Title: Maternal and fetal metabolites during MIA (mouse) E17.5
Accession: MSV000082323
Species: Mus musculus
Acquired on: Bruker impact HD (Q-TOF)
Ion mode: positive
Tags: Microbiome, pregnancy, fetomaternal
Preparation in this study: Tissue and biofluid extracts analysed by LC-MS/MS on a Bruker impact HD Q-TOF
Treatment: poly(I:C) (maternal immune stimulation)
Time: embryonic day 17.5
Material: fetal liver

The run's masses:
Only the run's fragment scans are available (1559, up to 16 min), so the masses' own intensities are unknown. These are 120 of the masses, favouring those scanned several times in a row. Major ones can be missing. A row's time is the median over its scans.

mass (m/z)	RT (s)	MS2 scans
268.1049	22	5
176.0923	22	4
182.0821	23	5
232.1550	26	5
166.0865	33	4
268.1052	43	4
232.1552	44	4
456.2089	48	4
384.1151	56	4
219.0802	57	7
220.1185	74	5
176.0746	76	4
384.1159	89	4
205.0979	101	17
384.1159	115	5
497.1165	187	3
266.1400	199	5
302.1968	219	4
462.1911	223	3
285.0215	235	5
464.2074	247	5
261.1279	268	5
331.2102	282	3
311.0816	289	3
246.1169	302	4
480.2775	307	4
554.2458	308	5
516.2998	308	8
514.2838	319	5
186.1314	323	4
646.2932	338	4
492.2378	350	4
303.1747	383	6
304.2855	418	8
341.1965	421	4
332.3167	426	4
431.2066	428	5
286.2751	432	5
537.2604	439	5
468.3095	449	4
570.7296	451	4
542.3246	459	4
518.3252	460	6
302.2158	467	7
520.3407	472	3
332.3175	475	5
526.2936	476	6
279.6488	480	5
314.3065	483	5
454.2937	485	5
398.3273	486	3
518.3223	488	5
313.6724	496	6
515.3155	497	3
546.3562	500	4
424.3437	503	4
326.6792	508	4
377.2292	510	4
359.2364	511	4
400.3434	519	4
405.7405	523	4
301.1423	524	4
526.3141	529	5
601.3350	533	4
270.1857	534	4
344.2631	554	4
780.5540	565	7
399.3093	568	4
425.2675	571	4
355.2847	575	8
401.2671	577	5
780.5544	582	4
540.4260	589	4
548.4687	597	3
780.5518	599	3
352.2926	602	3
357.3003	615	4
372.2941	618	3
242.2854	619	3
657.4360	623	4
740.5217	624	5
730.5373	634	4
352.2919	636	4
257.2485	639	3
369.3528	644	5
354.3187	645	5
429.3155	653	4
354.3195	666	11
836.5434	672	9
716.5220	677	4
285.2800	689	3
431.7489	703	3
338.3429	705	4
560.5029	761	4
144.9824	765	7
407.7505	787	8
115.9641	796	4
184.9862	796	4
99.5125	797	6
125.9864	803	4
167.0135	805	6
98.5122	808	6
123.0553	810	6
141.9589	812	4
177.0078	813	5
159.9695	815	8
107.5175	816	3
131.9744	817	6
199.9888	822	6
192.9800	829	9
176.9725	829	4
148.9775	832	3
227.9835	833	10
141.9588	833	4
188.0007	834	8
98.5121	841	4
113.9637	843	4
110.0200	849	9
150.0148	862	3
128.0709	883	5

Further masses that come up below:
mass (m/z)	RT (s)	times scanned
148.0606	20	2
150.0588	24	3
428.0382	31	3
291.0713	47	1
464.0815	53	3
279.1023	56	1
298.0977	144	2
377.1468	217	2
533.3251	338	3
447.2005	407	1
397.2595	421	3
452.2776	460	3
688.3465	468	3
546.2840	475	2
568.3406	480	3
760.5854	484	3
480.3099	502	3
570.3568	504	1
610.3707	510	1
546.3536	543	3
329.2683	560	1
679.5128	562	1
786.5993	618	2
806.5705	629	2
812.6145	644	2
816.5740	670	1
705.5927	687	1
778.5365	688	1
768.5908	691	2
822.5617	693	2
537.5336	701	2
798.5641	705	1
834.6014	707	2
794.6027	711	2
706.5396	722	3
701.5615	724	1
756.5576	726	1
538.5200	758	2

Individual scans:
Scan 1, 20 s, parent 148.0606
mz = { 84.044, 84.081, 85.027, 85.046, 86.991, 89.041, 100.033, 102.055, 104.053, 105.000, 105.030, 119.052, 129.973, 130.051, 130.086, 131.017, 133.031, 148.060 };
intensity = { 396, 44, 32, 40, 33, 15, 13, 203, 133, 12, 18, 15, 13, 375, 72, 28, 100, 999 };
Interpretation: C5H9NO4, seen as [M+H]+; assigned to glutamic acid, NC(CCC(=O)O)C(=O)O. Class: Carboxylic acids and derivatives.
Assigned peaks: 84.044 C4H6NO+ loss of CH2O2 + H2O; 102.055 C4H8NO2+ loss of CH2O2; 130.051 C5H8NO3+ loss of H2O; 148.060 C5H10NO4+ (precursor)
Candidates for C5H9NO4 [M+H]+, with the chance of each: glutamic acid, NC(CCC(=O)O)C(=O)O 0.94; other 0.06

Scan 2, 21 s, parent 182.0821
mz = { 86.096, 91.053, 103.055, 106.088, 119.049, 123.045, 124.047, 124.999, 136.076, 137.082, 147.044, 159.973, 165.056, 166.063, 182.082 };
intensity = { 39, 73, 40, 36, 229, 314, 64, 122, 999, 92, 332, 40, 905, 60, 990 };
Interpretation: [M+H]+ of Tyrosine (C9H11NO3); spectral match. NC(Cc1ccc(O)cc1)C(=O)O. Compound class: Organic acids and derivatives > Carboxylic acids and derivatives.
Assigned peaks: 119.049 C8H7O+ loss of CH5NO2; 123.045 C7H7O2+ loss of C2H5NO; 136.076 C8H10NO+ loss of CH2O2; 147.044 C9H7O2+ loss of H2O + NH3; 182.082 C9H12NO3+ (precursor)

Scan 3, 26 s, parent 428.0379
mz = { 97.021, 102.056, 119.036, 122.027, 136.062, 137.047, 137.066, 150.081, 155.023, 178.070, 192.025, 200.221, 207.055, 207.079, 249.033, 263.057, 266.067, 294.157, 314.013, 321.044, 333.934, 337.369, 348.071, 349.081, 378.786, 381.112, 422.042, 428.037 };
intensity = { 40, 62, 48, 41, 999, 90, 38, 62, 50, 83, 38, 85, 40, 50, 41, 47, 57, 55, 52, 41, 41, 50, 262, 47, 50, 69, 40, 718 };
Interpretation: Adenosine 5'-diphosphate, Nc1ncnc2c1ncn2C1OC(COP(=O)(O)OP(=O)(O)O)C(O)C1O or a close isomer (C10H15N5O10P2, [M+H]+). Class: Purine nucleotides.
Assigned peaks: 102.056 C4H8NO2+; 119.036 C5H3N4+; 136.062 C5H6N5+; 137.047 C5H5N4O+; 155.023 C2H8N2O4P+; 266.067 C6H13N5O5P+; 348.071 C10H15N5O7P+ loss of HPO3; 428.037 C10H16N5O10P2+ (precursor)
Candidates for C10H15N5O10P2 [M+H]+, with the chance of each: Adenosine 5'-diphosphate, Nc1ncnc2c1ncn2C1OC(COP(=O)(O)OP(=O)(O)O)C(O)C1O 0.46; Adenosine 3',5'-diphosphate, Nc1ncnc2c1ncn2C1OC(COP(=O)(O)O)C(OP(=O)(O)O)C1O 0.10; Nc1ncnc2c1ncn2C1OC(COP(=O)(O)O)C(O)(P(=O)(O)O)C1O 0.04; other 0.40

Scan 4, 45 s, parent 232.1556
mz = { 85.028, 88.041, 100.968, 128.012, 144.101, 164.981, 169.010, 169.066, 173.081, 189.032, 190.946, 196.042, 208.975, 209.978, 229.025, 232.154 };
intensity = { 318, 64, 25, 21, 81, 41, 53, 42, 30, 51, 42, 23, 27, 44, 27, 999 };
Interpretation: Fragments are those of a acylcarnitine. Mass fits CAR 4:0, C11H21NO4, as [M+H]+.
Assigned peaks: 85.028 C4H5O2+; 88.041 C3H6NO2+; 173.081 C8H13O4+ loss of C3H9N; 232.154 C11H22NO4+ (precursor)

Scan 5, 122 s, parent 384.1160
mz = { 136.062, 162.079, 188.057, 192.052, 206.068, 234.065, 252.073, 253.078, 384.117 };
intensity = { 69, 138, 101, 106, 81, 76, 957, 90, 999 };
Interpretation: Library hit: S-N6-succinyladenosine; C14H17N5O8; [M+H]+; O=C(O)CC(Nc1ncnc2c1ncn2C1OC(CO)C(O)C1O)C(=O)O.
Assigned peaks: 188.057 C8H6N5O+; 206.068 C8H8N5O2+; 252.073 C9H10N5O4+ (*n1cnc2c(NC(CC(=O)O)C(=O)O)ncnc21); 384.117 C14H18N5O8+ (precursor)

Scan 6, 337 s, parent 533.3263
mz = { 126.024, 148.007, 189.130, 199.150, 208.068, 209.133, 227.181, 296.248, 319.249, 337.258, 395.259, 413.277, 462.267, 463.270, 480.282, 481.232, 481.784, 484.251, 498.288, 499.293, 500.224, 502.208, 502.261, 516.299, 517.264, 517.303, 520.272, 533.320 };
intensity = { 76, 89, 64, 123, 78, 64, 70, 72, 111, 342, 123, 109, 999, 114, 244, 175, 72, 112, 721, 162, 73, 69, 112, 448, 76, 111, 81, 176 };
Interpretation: [M+NH4]+ of C26H45NO7S; probably Taurocholic acid, CC(CCC(=O)NCCS(=O)(=O)O)C1CCC2C3C(O)CC4CC(O)CCC4(C)C3CC(O)C12C or a near isomer. Class: Steroids and steroid derivatives.
Assigned peaks: 148.007 C4H6NO3S+; 189.130 C10H21OS+; 227.181 C17H23+; 319.249 C17H35O5+; 395.259 C18H39N2O5S+; 413.277 C22H39NO6+•; 462.267 C26H40NO4S+; 480.282 C26H42NO5S+ loss of 2 H2O + NH3; 498.288 C26H44NO6S+ loss of H2O + NH3; 516.299 C26H46NO7S+ loss of NH3
Candidates for C26H45NO7S [M+NH4]+, with the chance of each: Taurocholic acid, CC(CCC(=O)NCCS(=O)(=O)O)C1CCC2C3C(O)CC4CC(O)CCC4(C)C3CC(O)C12C 0.30; CC(CCC(=O)NCCS(=O)(=O)O)C1CCC2C3(O)CCC4CC(O)CCC4(C)C3CC(O)C12C 0.09; CC(CCC(=O)NCCS(=O)(=O)O)C1CCC2C3C(O)CC4CC(O)CCC4(C)C3(O)CCC12C 0.05; CC1CC(O)CC2CC(O)C3C(CC(O)C4(C)C(C(C)CCC(=O)NCCS(=O)(=O)O)CCC34)C12 0.05; CC(CCC(=O)NCCS(=O)(=O)O)C1C(O)CC2C3C(O)CC4CC(O)CCC4(C)C3CCC21C 0.04; other 0.47

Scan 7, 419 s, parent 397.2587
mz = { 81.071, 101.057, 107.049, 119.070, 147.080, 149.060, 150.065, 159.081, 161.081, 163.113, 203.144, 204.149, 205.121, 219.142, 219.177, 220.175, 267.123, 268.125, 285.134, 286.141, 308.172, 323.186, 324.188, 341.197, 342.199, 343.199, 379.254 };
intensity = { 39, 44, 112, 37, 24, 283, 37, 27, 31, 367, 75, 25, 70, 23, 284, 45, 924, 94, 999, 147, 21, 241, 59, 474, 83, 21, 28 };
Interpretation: [M+H]+ of C22H36O6; a weak lead is CC(C)(C)c1cc(CCC(=O)OCC(CO)(CO)CO)cc(C(C)(C)C)c1O or something close to it. Class: Fatty Acyls.
Assigned peaks: 107.049 C7H7O+; 149.060 C9H9O2+; 163.113 C11H15O+; 203.144 C14H19O+; 267.123 C14H19O5+; 285.134 C14H21O6+; 286.141 C14H22O6+•; 323.186 C18H27O5+ loss of C4H10O; 341.197 C18H29O6+ loss of C4H8
Candidates for C22H36O6 [M+H]+, with the chance of each: CC(C)(C)c1cc(CCC(=O)OCC(CO)(CO)CO)cc(C(C)(C)C)c1O 0.45; other 0.55

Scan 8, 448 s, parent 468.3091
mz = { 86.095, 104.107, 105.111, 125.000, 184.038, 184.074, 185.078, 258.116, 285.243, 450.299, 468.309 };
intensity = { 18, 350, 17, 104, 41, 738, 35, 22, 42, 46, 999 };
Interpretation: Fragments are those of a lysophosphatidylcholine. Mass fits LPC 14:0, C22H46NO7P, as [M+H]+. Branching and the place of the chain on the backbone are not determined.
Assigned peaks: 104.107 C5H14NO+; 125.000 C2H6O4P+; 184.038 C4H11NO5P+; 184.074 C5H15NO4P+; 285.243 C17H33O3+; 450.299 C22H45NO6P+ loss of H2O; 468.309 C22H47NO7P+ (precursor)

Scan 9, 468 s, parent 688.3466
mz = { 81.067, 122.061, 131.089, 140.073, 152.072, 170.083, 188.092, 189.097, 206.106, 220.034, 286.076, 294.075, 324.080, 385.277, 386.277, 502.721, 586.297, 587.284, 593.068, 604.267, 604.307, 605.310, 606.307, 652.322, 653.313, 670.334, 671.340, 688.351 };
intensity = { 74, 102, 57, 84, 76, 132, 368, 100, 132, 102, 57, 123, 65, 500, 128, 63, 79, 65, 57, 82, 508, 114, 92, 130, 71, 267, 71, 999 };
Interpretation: [M+H]+ of C33H54NO12P; a weak lead is CCC=CCC=CCC=CCC=CCC=CCC=CCCC(=O)OC(CO)COP(=O)(O)OCCNCC1(O)OCC(O)C(O)C1O or something close to it.
Assigned peaks: 122.061 C7H8NO+; 170.083 C8H12NO3+; 188.092 C8H14NO4+; 286.076 C16H15O3P+•; 294.075 C10H17NO7P+; 324.080 C18H15NO3P+; 385.277 C25H37O3+; 604.307 C32H47NO8P+; 606.307 C28H49NO11P+ loss of C5H6O; 653.313 C33H50O11P+ loss of H2O + NH3; 670.334 C33H53NO11P+ loss of H2O; 688.351 C33H55NO12P+ (precursor)
Candidates for C33H54NO12P [M+H]+, with the chance of each: CCC=CCC=CCC=CCC=CCC=CCC=CCCC(=O)OC(CO)COP(=O)(O)OCCNCC1(O)OCC(O)C(O)C1O 0.37; CCC=CCC=CCC=CCC=CCC=CCC=CCCC(=O)OCC(O)COP(=O)(O)OCCNCC1(O)OCC(O)C(O)C1O 0.33; other 0.30

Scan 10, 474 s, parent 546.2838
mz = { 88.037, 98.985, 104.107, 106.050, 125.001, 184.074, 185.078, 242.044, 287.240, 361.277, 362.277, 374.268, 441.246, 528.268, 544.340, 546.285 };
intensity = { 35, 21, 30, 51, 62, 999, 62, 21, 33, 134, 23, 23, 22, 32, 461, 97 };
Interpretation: Probably LPS 20:4, C26H44NO9P, as [M+H]+.
Assigned peaks: 106.050 C3H8NO3+; 125.001 C2H6O4P+; 184.074 C5H15NO4P+; 361.277 C23H37O3+; 546.285 C26H45NO9P+ (precursor)

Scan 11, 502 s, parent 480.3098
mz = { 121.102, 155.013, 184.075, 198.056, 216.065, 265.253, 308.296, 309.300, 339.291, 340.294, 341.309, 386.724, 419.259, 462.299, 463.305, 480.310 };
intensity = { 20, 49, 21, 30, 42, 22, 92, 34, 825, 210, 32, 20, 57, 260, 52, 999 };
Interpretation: Level 3: LPE 18:1 | C23H46NO7P | [M+H]+.
Assigned peaks: 308.296 C20H38NO+; 339.291 C21H39O3+; 419.259 C21H40O6P+ loss of C2H7NO; 462.299 C23H45NO6P+ loss of H2O; 480.310 C23H47NO7P+ (precursor)

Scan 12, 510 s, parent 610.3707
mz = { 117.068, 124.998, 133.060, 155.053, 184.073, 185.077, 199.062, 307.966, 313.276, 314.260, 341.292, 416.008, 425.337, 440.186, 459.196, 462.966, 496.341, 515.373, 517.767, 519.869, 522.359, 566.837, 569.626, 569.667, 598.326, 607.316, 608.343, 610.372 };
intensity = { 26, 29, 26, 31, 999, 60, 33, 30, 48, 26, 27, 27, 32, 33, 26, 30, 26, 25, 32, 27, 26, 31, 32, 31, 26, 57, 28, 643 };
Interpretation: Probably PC 21:1;O2, C29H56NO10P, as [M+H]+.
Assigned peaks: 184.073 C5H15NO4P+; 313.276 C19H37O3+; 610.372 C29H57NO10P+ (precursor)

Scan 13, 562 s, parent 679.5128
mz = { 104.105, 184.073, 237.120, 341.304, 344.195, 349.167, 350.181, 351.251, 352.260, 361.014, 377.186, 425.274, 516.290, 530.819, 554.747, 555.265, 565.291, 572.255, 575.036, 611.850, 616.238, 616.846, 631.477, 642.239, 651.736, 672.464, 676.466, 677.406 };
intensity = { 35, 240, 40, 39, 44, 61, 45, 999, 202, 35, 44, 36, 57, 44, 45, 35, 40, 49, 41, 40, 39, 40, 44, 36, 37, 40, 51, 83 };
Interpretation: A weak lead: MG 16:1, C19H36O4, [2M+Na]+. Another ion of the same compound would help confirm this.
Assigned peaks: 351.251 C19H36NaO4+

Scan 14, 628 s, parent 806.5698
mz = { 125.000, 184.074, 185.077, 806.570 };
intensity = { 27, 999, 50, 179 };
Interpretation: Level 3: PC 38:6 | C46H80NO8P | [M+H]+. Only the total of carbons and double bonds is known.
Assigned peaks: 184.074 C5H15NO4P+; 806.570 C46H81NO8P+ (precursor)

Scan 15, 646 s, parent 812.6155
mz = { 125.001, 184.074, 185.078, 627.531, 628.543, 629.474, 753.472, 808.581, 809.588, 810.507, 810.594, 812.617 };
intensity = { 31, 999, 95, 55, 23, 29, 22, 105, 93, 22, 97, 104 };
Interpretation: [M+H]+ of PC 38:3, C46H86NO8P (rule-based lipid annotation).
Assigned peaks: 184.074 C5H15NO4P+; 812.617 C46H87NO8P+ (precursor)

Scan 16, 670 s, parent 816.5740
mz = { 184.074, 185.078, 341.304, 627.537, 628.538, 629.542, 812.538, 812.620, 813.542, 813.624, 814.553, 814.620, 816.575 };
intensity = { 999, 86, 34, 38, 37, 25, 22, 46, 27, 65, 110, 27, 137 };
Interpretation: A weak lead: PC 36:3;O2, C44H82NO10P, [M+H]+.
Assigned peaks: 184.074 C5H15NO4P+; 816.575 C44H83NO10P+ (precursor)

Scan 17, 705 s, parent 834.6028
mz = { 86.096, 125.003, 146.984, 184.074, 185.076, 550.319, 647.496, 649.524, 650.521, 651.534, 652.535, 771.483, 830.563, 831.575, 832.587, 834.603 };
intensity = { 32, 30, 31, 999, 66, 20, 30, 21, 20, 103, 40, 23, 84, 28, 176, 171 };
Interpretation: [M+H]+ of PC 40:6, C48H84NO8P.
Assigned peaks: 184.074 C5H15NO4P+; 834.603 C48H85NO8P+ (precursor)

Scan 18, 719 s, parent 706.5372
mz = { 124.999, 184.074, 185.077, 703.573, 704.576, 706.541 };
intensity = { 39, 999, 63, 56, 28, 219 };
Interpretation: phosphatidylcholine; PC 30:0; C38H76NO8P; [M+H]+. Only the total of carbons and double bonds is known.
Assigned peaks: 184.074 C5H15NO4P+; 706.541 C38H77NO8P+ (precursor)

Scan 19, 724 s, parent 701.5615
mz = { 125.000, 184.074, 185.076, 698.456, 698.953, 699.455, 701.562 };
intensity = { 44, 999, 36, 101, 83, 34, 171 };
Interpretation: Level 3: SM 34:2;O2 | C39H77N2O6P | [M+H]+.
Assigned peaks: 125.000 C2H6O4P+; 184.074 C5H15NO4P+; 701.562 C39H78N2O6P+ (precursor)

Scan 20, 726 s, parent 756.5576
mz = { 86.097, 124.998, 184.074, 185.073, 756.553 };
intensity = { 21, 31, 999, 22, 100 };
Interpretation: Lipid: PC 34:3 (C42H78NO8P, [M+H]+). Only the total of carbons and double bonds is known.
Assigned peaks: 184.074 C5H15NO4P+; 756.553 C42H79NO8P+ (precursor)

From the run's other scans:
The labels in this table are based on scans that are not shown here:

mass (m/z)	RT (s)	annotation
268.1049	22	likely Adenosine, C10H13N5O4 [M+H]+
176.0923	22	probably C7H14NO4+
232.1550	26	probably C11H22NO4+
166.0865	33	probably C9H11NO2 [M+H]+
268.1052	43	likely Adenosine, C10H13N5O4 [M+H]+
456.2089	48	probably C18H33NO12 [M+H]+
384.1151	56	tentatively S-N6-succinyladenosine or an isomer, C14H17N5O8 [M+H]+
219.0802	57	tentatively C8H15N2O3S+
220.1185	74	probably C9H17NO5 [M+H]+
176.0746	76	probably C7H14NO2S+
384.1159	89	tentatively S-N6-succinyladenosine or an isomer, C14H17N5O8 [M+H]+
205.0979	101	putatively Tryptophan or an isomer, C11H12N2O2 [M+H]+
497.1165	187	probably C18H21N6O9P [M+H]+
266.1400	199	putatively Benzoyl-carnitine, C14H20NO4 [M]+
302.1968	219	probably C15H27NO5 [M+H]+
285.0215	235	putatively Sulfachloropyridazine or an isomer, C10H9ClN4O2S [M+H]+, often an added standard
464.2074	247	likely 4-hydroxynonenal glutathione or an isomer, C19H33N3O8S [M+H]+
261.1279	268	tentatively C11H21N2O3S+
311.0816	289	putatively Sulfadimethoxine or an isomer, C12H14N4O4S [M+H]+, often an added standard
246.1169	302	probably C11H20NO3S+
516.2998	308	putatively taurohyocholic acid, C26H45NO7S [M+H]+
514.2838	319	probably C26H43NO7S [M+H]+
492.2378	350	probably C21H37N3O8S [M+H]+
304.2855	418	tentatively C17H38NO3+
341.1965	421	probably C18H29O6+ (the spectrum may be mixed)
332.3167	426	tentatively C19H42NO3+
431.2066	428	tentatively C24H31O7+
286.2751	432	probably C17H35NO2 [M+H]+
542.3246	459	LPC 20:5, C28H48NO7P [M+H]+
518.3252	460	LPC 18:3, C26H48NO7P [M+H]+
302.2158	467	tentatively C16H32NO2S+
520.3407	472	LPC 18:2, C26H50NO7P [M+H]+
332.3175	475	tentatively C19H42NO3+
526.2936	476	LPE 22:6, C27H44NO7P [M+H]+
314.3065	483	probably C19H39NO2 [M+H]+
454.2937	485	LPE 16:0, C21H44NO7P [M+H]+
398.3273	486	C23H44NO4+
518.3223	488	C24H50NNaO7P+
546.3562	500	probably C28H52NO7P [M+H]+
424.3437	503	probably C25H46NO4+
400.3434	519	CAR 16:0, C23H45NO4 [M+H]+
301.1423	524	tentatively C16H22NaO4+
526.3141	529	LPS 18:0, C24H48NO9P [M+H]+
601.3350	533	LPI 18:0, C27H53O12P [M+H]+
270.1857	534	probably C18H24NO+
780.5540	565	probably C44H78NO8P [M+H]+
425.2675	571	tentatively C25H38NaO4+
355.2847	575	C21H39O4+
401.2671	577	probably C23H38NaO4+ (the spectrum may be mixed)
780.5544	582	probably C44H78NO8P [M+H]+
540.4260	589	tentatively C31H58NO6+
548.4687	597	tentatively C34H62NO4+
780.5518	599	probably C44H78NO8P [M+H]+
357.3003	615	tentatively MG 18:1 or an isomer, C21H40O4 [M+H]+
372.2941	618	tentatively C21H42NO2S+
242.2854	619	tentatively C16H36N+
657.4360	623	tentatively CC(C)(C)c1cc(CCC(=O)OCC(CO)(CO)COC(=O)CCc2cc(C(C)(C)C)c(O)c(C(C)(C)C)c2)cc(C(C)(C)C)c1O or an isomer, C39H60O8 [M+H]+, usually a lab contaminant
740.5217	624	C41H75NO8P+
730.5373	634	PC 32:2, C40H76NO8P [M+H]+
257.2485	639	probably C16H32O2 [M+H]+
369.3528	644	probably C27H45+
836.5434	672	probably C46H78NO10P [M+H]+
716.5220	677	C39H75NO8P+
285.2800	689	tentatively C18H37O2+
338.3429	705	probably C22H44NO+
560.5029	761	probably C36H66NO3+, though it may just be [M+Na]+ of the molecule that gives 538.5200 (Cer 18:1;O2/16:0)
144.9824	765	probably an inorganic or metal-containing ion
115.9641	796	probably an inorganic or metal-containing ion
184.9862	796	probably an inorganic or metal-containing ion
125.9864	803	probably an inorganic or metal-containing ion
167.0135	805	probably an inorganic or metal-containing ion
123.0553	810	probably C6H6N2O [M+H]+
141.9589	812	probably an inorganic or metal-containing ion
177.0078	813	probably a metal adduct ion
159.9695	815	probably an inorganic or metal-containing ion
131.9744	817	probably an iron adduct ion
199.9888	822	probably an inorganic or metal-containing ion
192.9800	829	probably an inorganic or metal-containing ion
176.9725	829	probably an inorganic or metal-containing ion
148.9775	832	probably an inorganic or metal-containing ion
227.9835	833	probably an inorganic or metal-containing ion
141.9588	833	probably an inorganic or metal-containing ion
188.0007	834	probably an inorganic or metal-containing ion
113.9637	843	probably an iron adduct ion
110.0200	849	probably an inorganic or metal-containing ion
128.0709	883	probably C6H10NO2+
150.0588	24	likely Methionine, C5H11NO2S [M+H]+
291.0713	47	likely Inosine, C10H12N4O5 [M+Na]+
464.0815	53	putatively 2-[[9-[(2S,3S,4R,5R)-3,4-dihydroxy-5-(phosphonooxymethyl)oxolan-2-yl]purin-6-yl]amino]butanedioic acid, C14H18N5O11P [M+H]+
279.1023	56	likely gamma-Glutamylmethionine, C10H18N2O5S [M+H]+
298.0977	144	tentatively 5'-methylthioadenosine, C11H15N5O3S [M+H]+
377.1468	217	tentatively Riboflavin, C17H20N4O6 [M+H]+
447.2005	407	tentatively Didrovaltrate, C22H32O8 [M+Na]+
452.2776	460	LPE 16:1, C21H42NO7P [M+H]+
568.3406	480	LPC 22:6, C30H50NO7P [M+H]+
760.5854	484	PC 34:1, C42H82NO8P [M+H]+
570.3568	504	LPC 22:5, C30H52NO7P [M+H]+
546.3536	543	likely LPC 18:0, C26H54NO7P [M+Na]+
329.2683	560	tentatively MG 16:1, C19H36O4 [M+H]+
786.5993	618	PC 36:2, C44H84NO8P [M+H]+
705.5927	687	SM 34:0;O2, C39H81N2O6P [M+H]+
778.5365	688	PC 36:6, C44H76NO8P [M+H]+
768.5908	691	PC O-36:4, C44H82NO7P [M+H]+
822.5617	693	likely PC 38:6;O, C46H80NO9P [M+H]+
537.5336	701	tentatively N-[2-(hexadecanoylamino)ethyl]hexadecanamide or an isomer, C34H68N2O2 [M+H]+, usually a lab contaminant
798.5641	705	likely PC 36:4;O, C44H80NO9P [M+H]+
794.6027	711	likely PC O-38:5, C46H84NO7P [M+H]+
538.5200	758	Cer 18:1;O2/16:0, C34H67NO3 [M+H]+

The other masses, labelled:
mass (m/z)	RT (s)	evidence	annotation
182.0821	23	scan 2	putatively Tyrosine, C9H11NO3 [M+H]+
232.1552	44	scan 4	CAR 4:0, C11H21NO4 [M+H]+
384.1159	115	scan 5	putatively S-N6-succinyladenosine, C14H17N5O8 [M+H]+
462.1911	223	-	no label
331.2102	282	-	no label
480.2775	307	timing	probably [M+H-2H2O]+ of the molecule that gives 516.2998 (putatively taurohyocholic acid)
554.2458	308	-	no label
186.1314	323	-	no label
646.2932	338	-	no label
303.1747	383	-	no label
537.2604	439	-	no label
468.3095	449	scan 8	LPC 14:0, C22H46NO7P [M+H]+
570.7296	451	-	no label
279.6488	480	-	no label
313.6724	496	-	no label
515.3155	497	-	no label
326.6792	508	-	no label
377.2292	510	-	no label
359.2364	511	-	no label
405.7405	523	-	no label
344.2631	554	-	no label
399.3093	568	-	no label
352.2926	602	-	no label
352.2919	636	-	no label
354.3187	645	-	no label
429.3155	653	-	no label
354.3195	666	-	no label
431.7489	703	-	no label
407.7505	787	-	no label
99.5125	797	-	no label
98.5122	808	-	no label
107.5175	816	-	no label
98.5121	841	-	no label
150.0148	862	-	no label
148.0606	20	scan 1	glutamic acid, C5H9NO4 [M+H]+
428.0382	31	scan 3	Adenosine 5'-diphosphate or an isomer, C10H15N5O10P2 [M+H]+
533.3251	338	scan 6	likely Taurocholic acid or an isomer, C26H45NO7S [M+NH4]+
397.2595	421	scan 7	tentatively CC(C)(C)c1cc(CCC(=O)OCC(CO)(CO)CO)cc(C(C)(C)C)c1O or an isomer, C22H36O6 [M+H]+, usually a lab contaminant
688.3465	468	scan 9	tentatively CCC=CCC=CCC=CCC=CCC=CCC=CCCC(=O)OC(CO)COP(=O)(O)OCCNCC1(O)OCC(O)C(O)C1O or an isomer, C33H54NO12P [M+H]+
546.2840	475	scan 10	likely LPS 20:4, C26H44NO9P [M+H]+
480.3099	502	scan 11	LPE 18:1, C23H46NO7P [M+H]+
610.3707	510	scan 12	likely PC 21:1;O2, C29H56NO10P [M+H]+
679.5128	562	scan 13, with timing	probably [2M+Na]+ of the molecule that gives 329.2683 (tentatively MG 16:1)
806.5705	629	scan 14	PC 38:6, C46H80NO8P [M+H]+
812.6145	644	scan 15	PC 38:3, C46H86NO8P [M+H]+
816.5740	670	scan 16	tentatively PC 36:3;O2, C44H82NO10P [M+H]+
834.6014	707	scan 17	PC 40:6, C48H84NO8P [M+H]+
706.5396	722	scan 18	PC 30:0, C38H76NO8P [M+H]+
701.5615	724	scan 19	SM 34:2;O2, C39H77N2O6P [M+H]+
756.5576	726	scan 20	PC 34:3, C42H78NO8P [M+H]+

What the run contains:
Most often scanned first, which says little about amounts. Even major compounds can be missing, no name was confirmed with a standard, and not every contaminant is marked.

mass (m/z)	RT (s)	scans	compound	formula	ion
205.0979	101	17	putatively Tryptophan or an isomer	C11H12N2O2	[M+H]+
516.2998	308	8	putatively taurohyocholic acid	C26H45NO7S	[M+H]+
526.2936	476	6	LPE 22:6	C27H44NO7P	[M+H]+
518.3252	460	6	LPC 18:3	C26H48NO7P	[M+H]+
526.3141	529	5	LPS 18:0	C24H48NO9P	[M+H]+
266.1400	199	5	putatively Benzoyl-carnitine	C14H20NO4	[M]+
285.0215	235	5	putatively Sulfachloropyridazine or an isomer, often an added standard	C10H9ClN4O2S	[M+H]+
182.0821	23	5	putatively Tyrosine	C9H11NO3	[M+H]+
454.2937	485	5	LPE 16:0	C21H44NO7P	[M+H]+
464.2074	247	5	likely 4-hydroxynonenal glutathione or an isomer	C19H33N3O8S	[M+H]+
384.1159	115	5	putatively S-N6-succinyladenosine	C14H17N5O8	[M+H]+
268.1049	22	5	likely Adenosine	C10H13N5O4	[M+H]+
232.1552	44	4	CAR 4:0	C11H21NO4	[M+H]+
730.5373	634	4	PC 32:2	C40H76NO8P	[M+H]+
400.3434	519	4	CAR 16:0	C23H45NO4	[M+H]+
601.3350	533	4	LPI 18:0	C27H53O12P	[M+H]+
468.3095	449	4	LPC 14:0	C22H46NO7P	[M+H]+
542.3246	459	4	LPC 20:5	C28H48NO7P	[M+H]+
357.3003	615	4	tentatively MG 18:1 or an isomer	C21H40O4	[M+H]+
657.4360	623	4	tentatively CC(C)(C)c1cc(CCC(=O)OCC(CO)(CO)COC(=O)CCc2cc(C(C)(C)C)c(O)c(C(C)(C)C)c2)cc(C(C)(C)C)c1O or an isomer, usually a lab contaminant	C39H60O8	[M+H]+
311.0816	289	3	putatively Sulfadimethoxine or an isomer, often an added standard	C12H14N4O4S	[M+H]+
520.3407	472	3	LPC 18:2	C26H50NO7P	[M+H]+
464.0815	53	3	putatively 2-[[9-[(2S,3S,4R,5R)-3,4-dihydroxy-5-(phosphonooxymethyl)oxolan-2-yl]purin-6-yl]amino]butanedioic acid	C14H18N5O11P	[M+H]+
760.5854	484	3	PC 34:1	C42H82NO8P	[M+H]+
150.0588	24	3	likely Methionine	C5H11NO2S	[M+H]+
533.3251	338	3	likely Taurocholic acid or an isomer	C26H45NO7S	[M+NH4]+
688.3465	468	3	tentatively CCC=CCC=CCC=CCC=CCC=CCC=CCCC(=O)OC(CO)COP(=O)(O)OCCNCC1(O)OCC(O)C(O)C1O or an isomer	C33H54NO12P	[M+H]+
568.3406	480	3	LPC 22:6	C30H50NO7P	[M+H]+
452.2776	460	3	LPE 16:1	C21H42NO7P	[M+H]+
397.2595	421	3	tentatively CC(C)(C)c1cc(CCC(=O)OCC(CO)(CO)CO)cc(C(C)(C)C)c1O or an isomer, usually a lab contaminant	C22H36O6	[M+H]+
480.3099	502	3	LPE 18:1	C23H46NO7P	[M+H]+
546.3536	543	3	likely LPC 18:0	C26H54NO7P	[M+Na]+
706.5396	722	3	PC 30:0	C38H76NO8P	[M+H]+
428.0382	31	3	Adenosine 5'-diphosphate or an isomer	C10H15N5O10P2	[M+H]+
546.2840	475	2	likely LPS 20:4	C26H44NO9P	[M+H]+
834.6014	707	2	PC 40:6	C48H84NO8P	[M+H]+
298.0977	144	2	tentatively 5'-methylthioadenosine	C11H15N5O3S	[M+H]+
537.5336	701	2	tentatively N-[2-(hexadecanoylamino)ethyl]hexadecanamide or an isomer, usually a lab contaminant	C34H68N2O2	[M+H]+
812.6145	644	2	PC 38:3	C46H86NO8P	[M+H]+
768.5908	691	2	PC O-36:4	C44H82NO7P	[M+H]+
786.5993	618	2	PC 36:2	C44H84NO8P	[M+H]+
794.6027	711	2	likely PC O-38:5	C46H84NO7P	[M+H]+
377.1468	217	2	tentatively Riboflavin	C17H20N4O6	[M+H]+
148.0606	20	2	glutamic acid	C5H9NO4	[M+H]+
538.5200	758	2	Cer 18:1;O2/16:0	C34H67NO3	[M+H]+
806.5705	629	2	PC 38:6	C46H80NO8P	[M+H]+
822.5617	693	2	likely PC 38:6;O	C46H80NO9P	[M+H]+
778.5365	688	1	PC 36:6	C44H76NO8P	[M+H]+
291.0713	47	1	likely Inosine	C10H12N4O5	[M+Na]+
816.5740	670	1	tentatively PC 36:3;O2	C44H82NO10P	[M+H]+
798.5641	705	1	likely PC 36:4;O	C44H80NO9P	[M+H]+
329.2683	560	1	tentatively MG 16:1	C19H36O4	[M+H]+
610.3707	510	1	likely PC 21:1;O2	C29H56NO10P	[M+H]+
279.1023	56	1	likely gamma-Glutamylmethionine	C10H18N2O5S	[M+H]+
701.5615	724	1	SM 34:2;O2	C39H77N2O6P	[M+H]+
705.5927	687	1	SM 34:0;O2	C39H81N2O6P	[M+H]+
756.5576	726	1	PC 34:3	C42H78NO8P	[M+H]+
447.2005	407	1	tentatively Didrovaltrate	C22H32O8	[M+Na]+
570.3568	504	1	LPC 22:5	C30H52NO7P	[M+H]+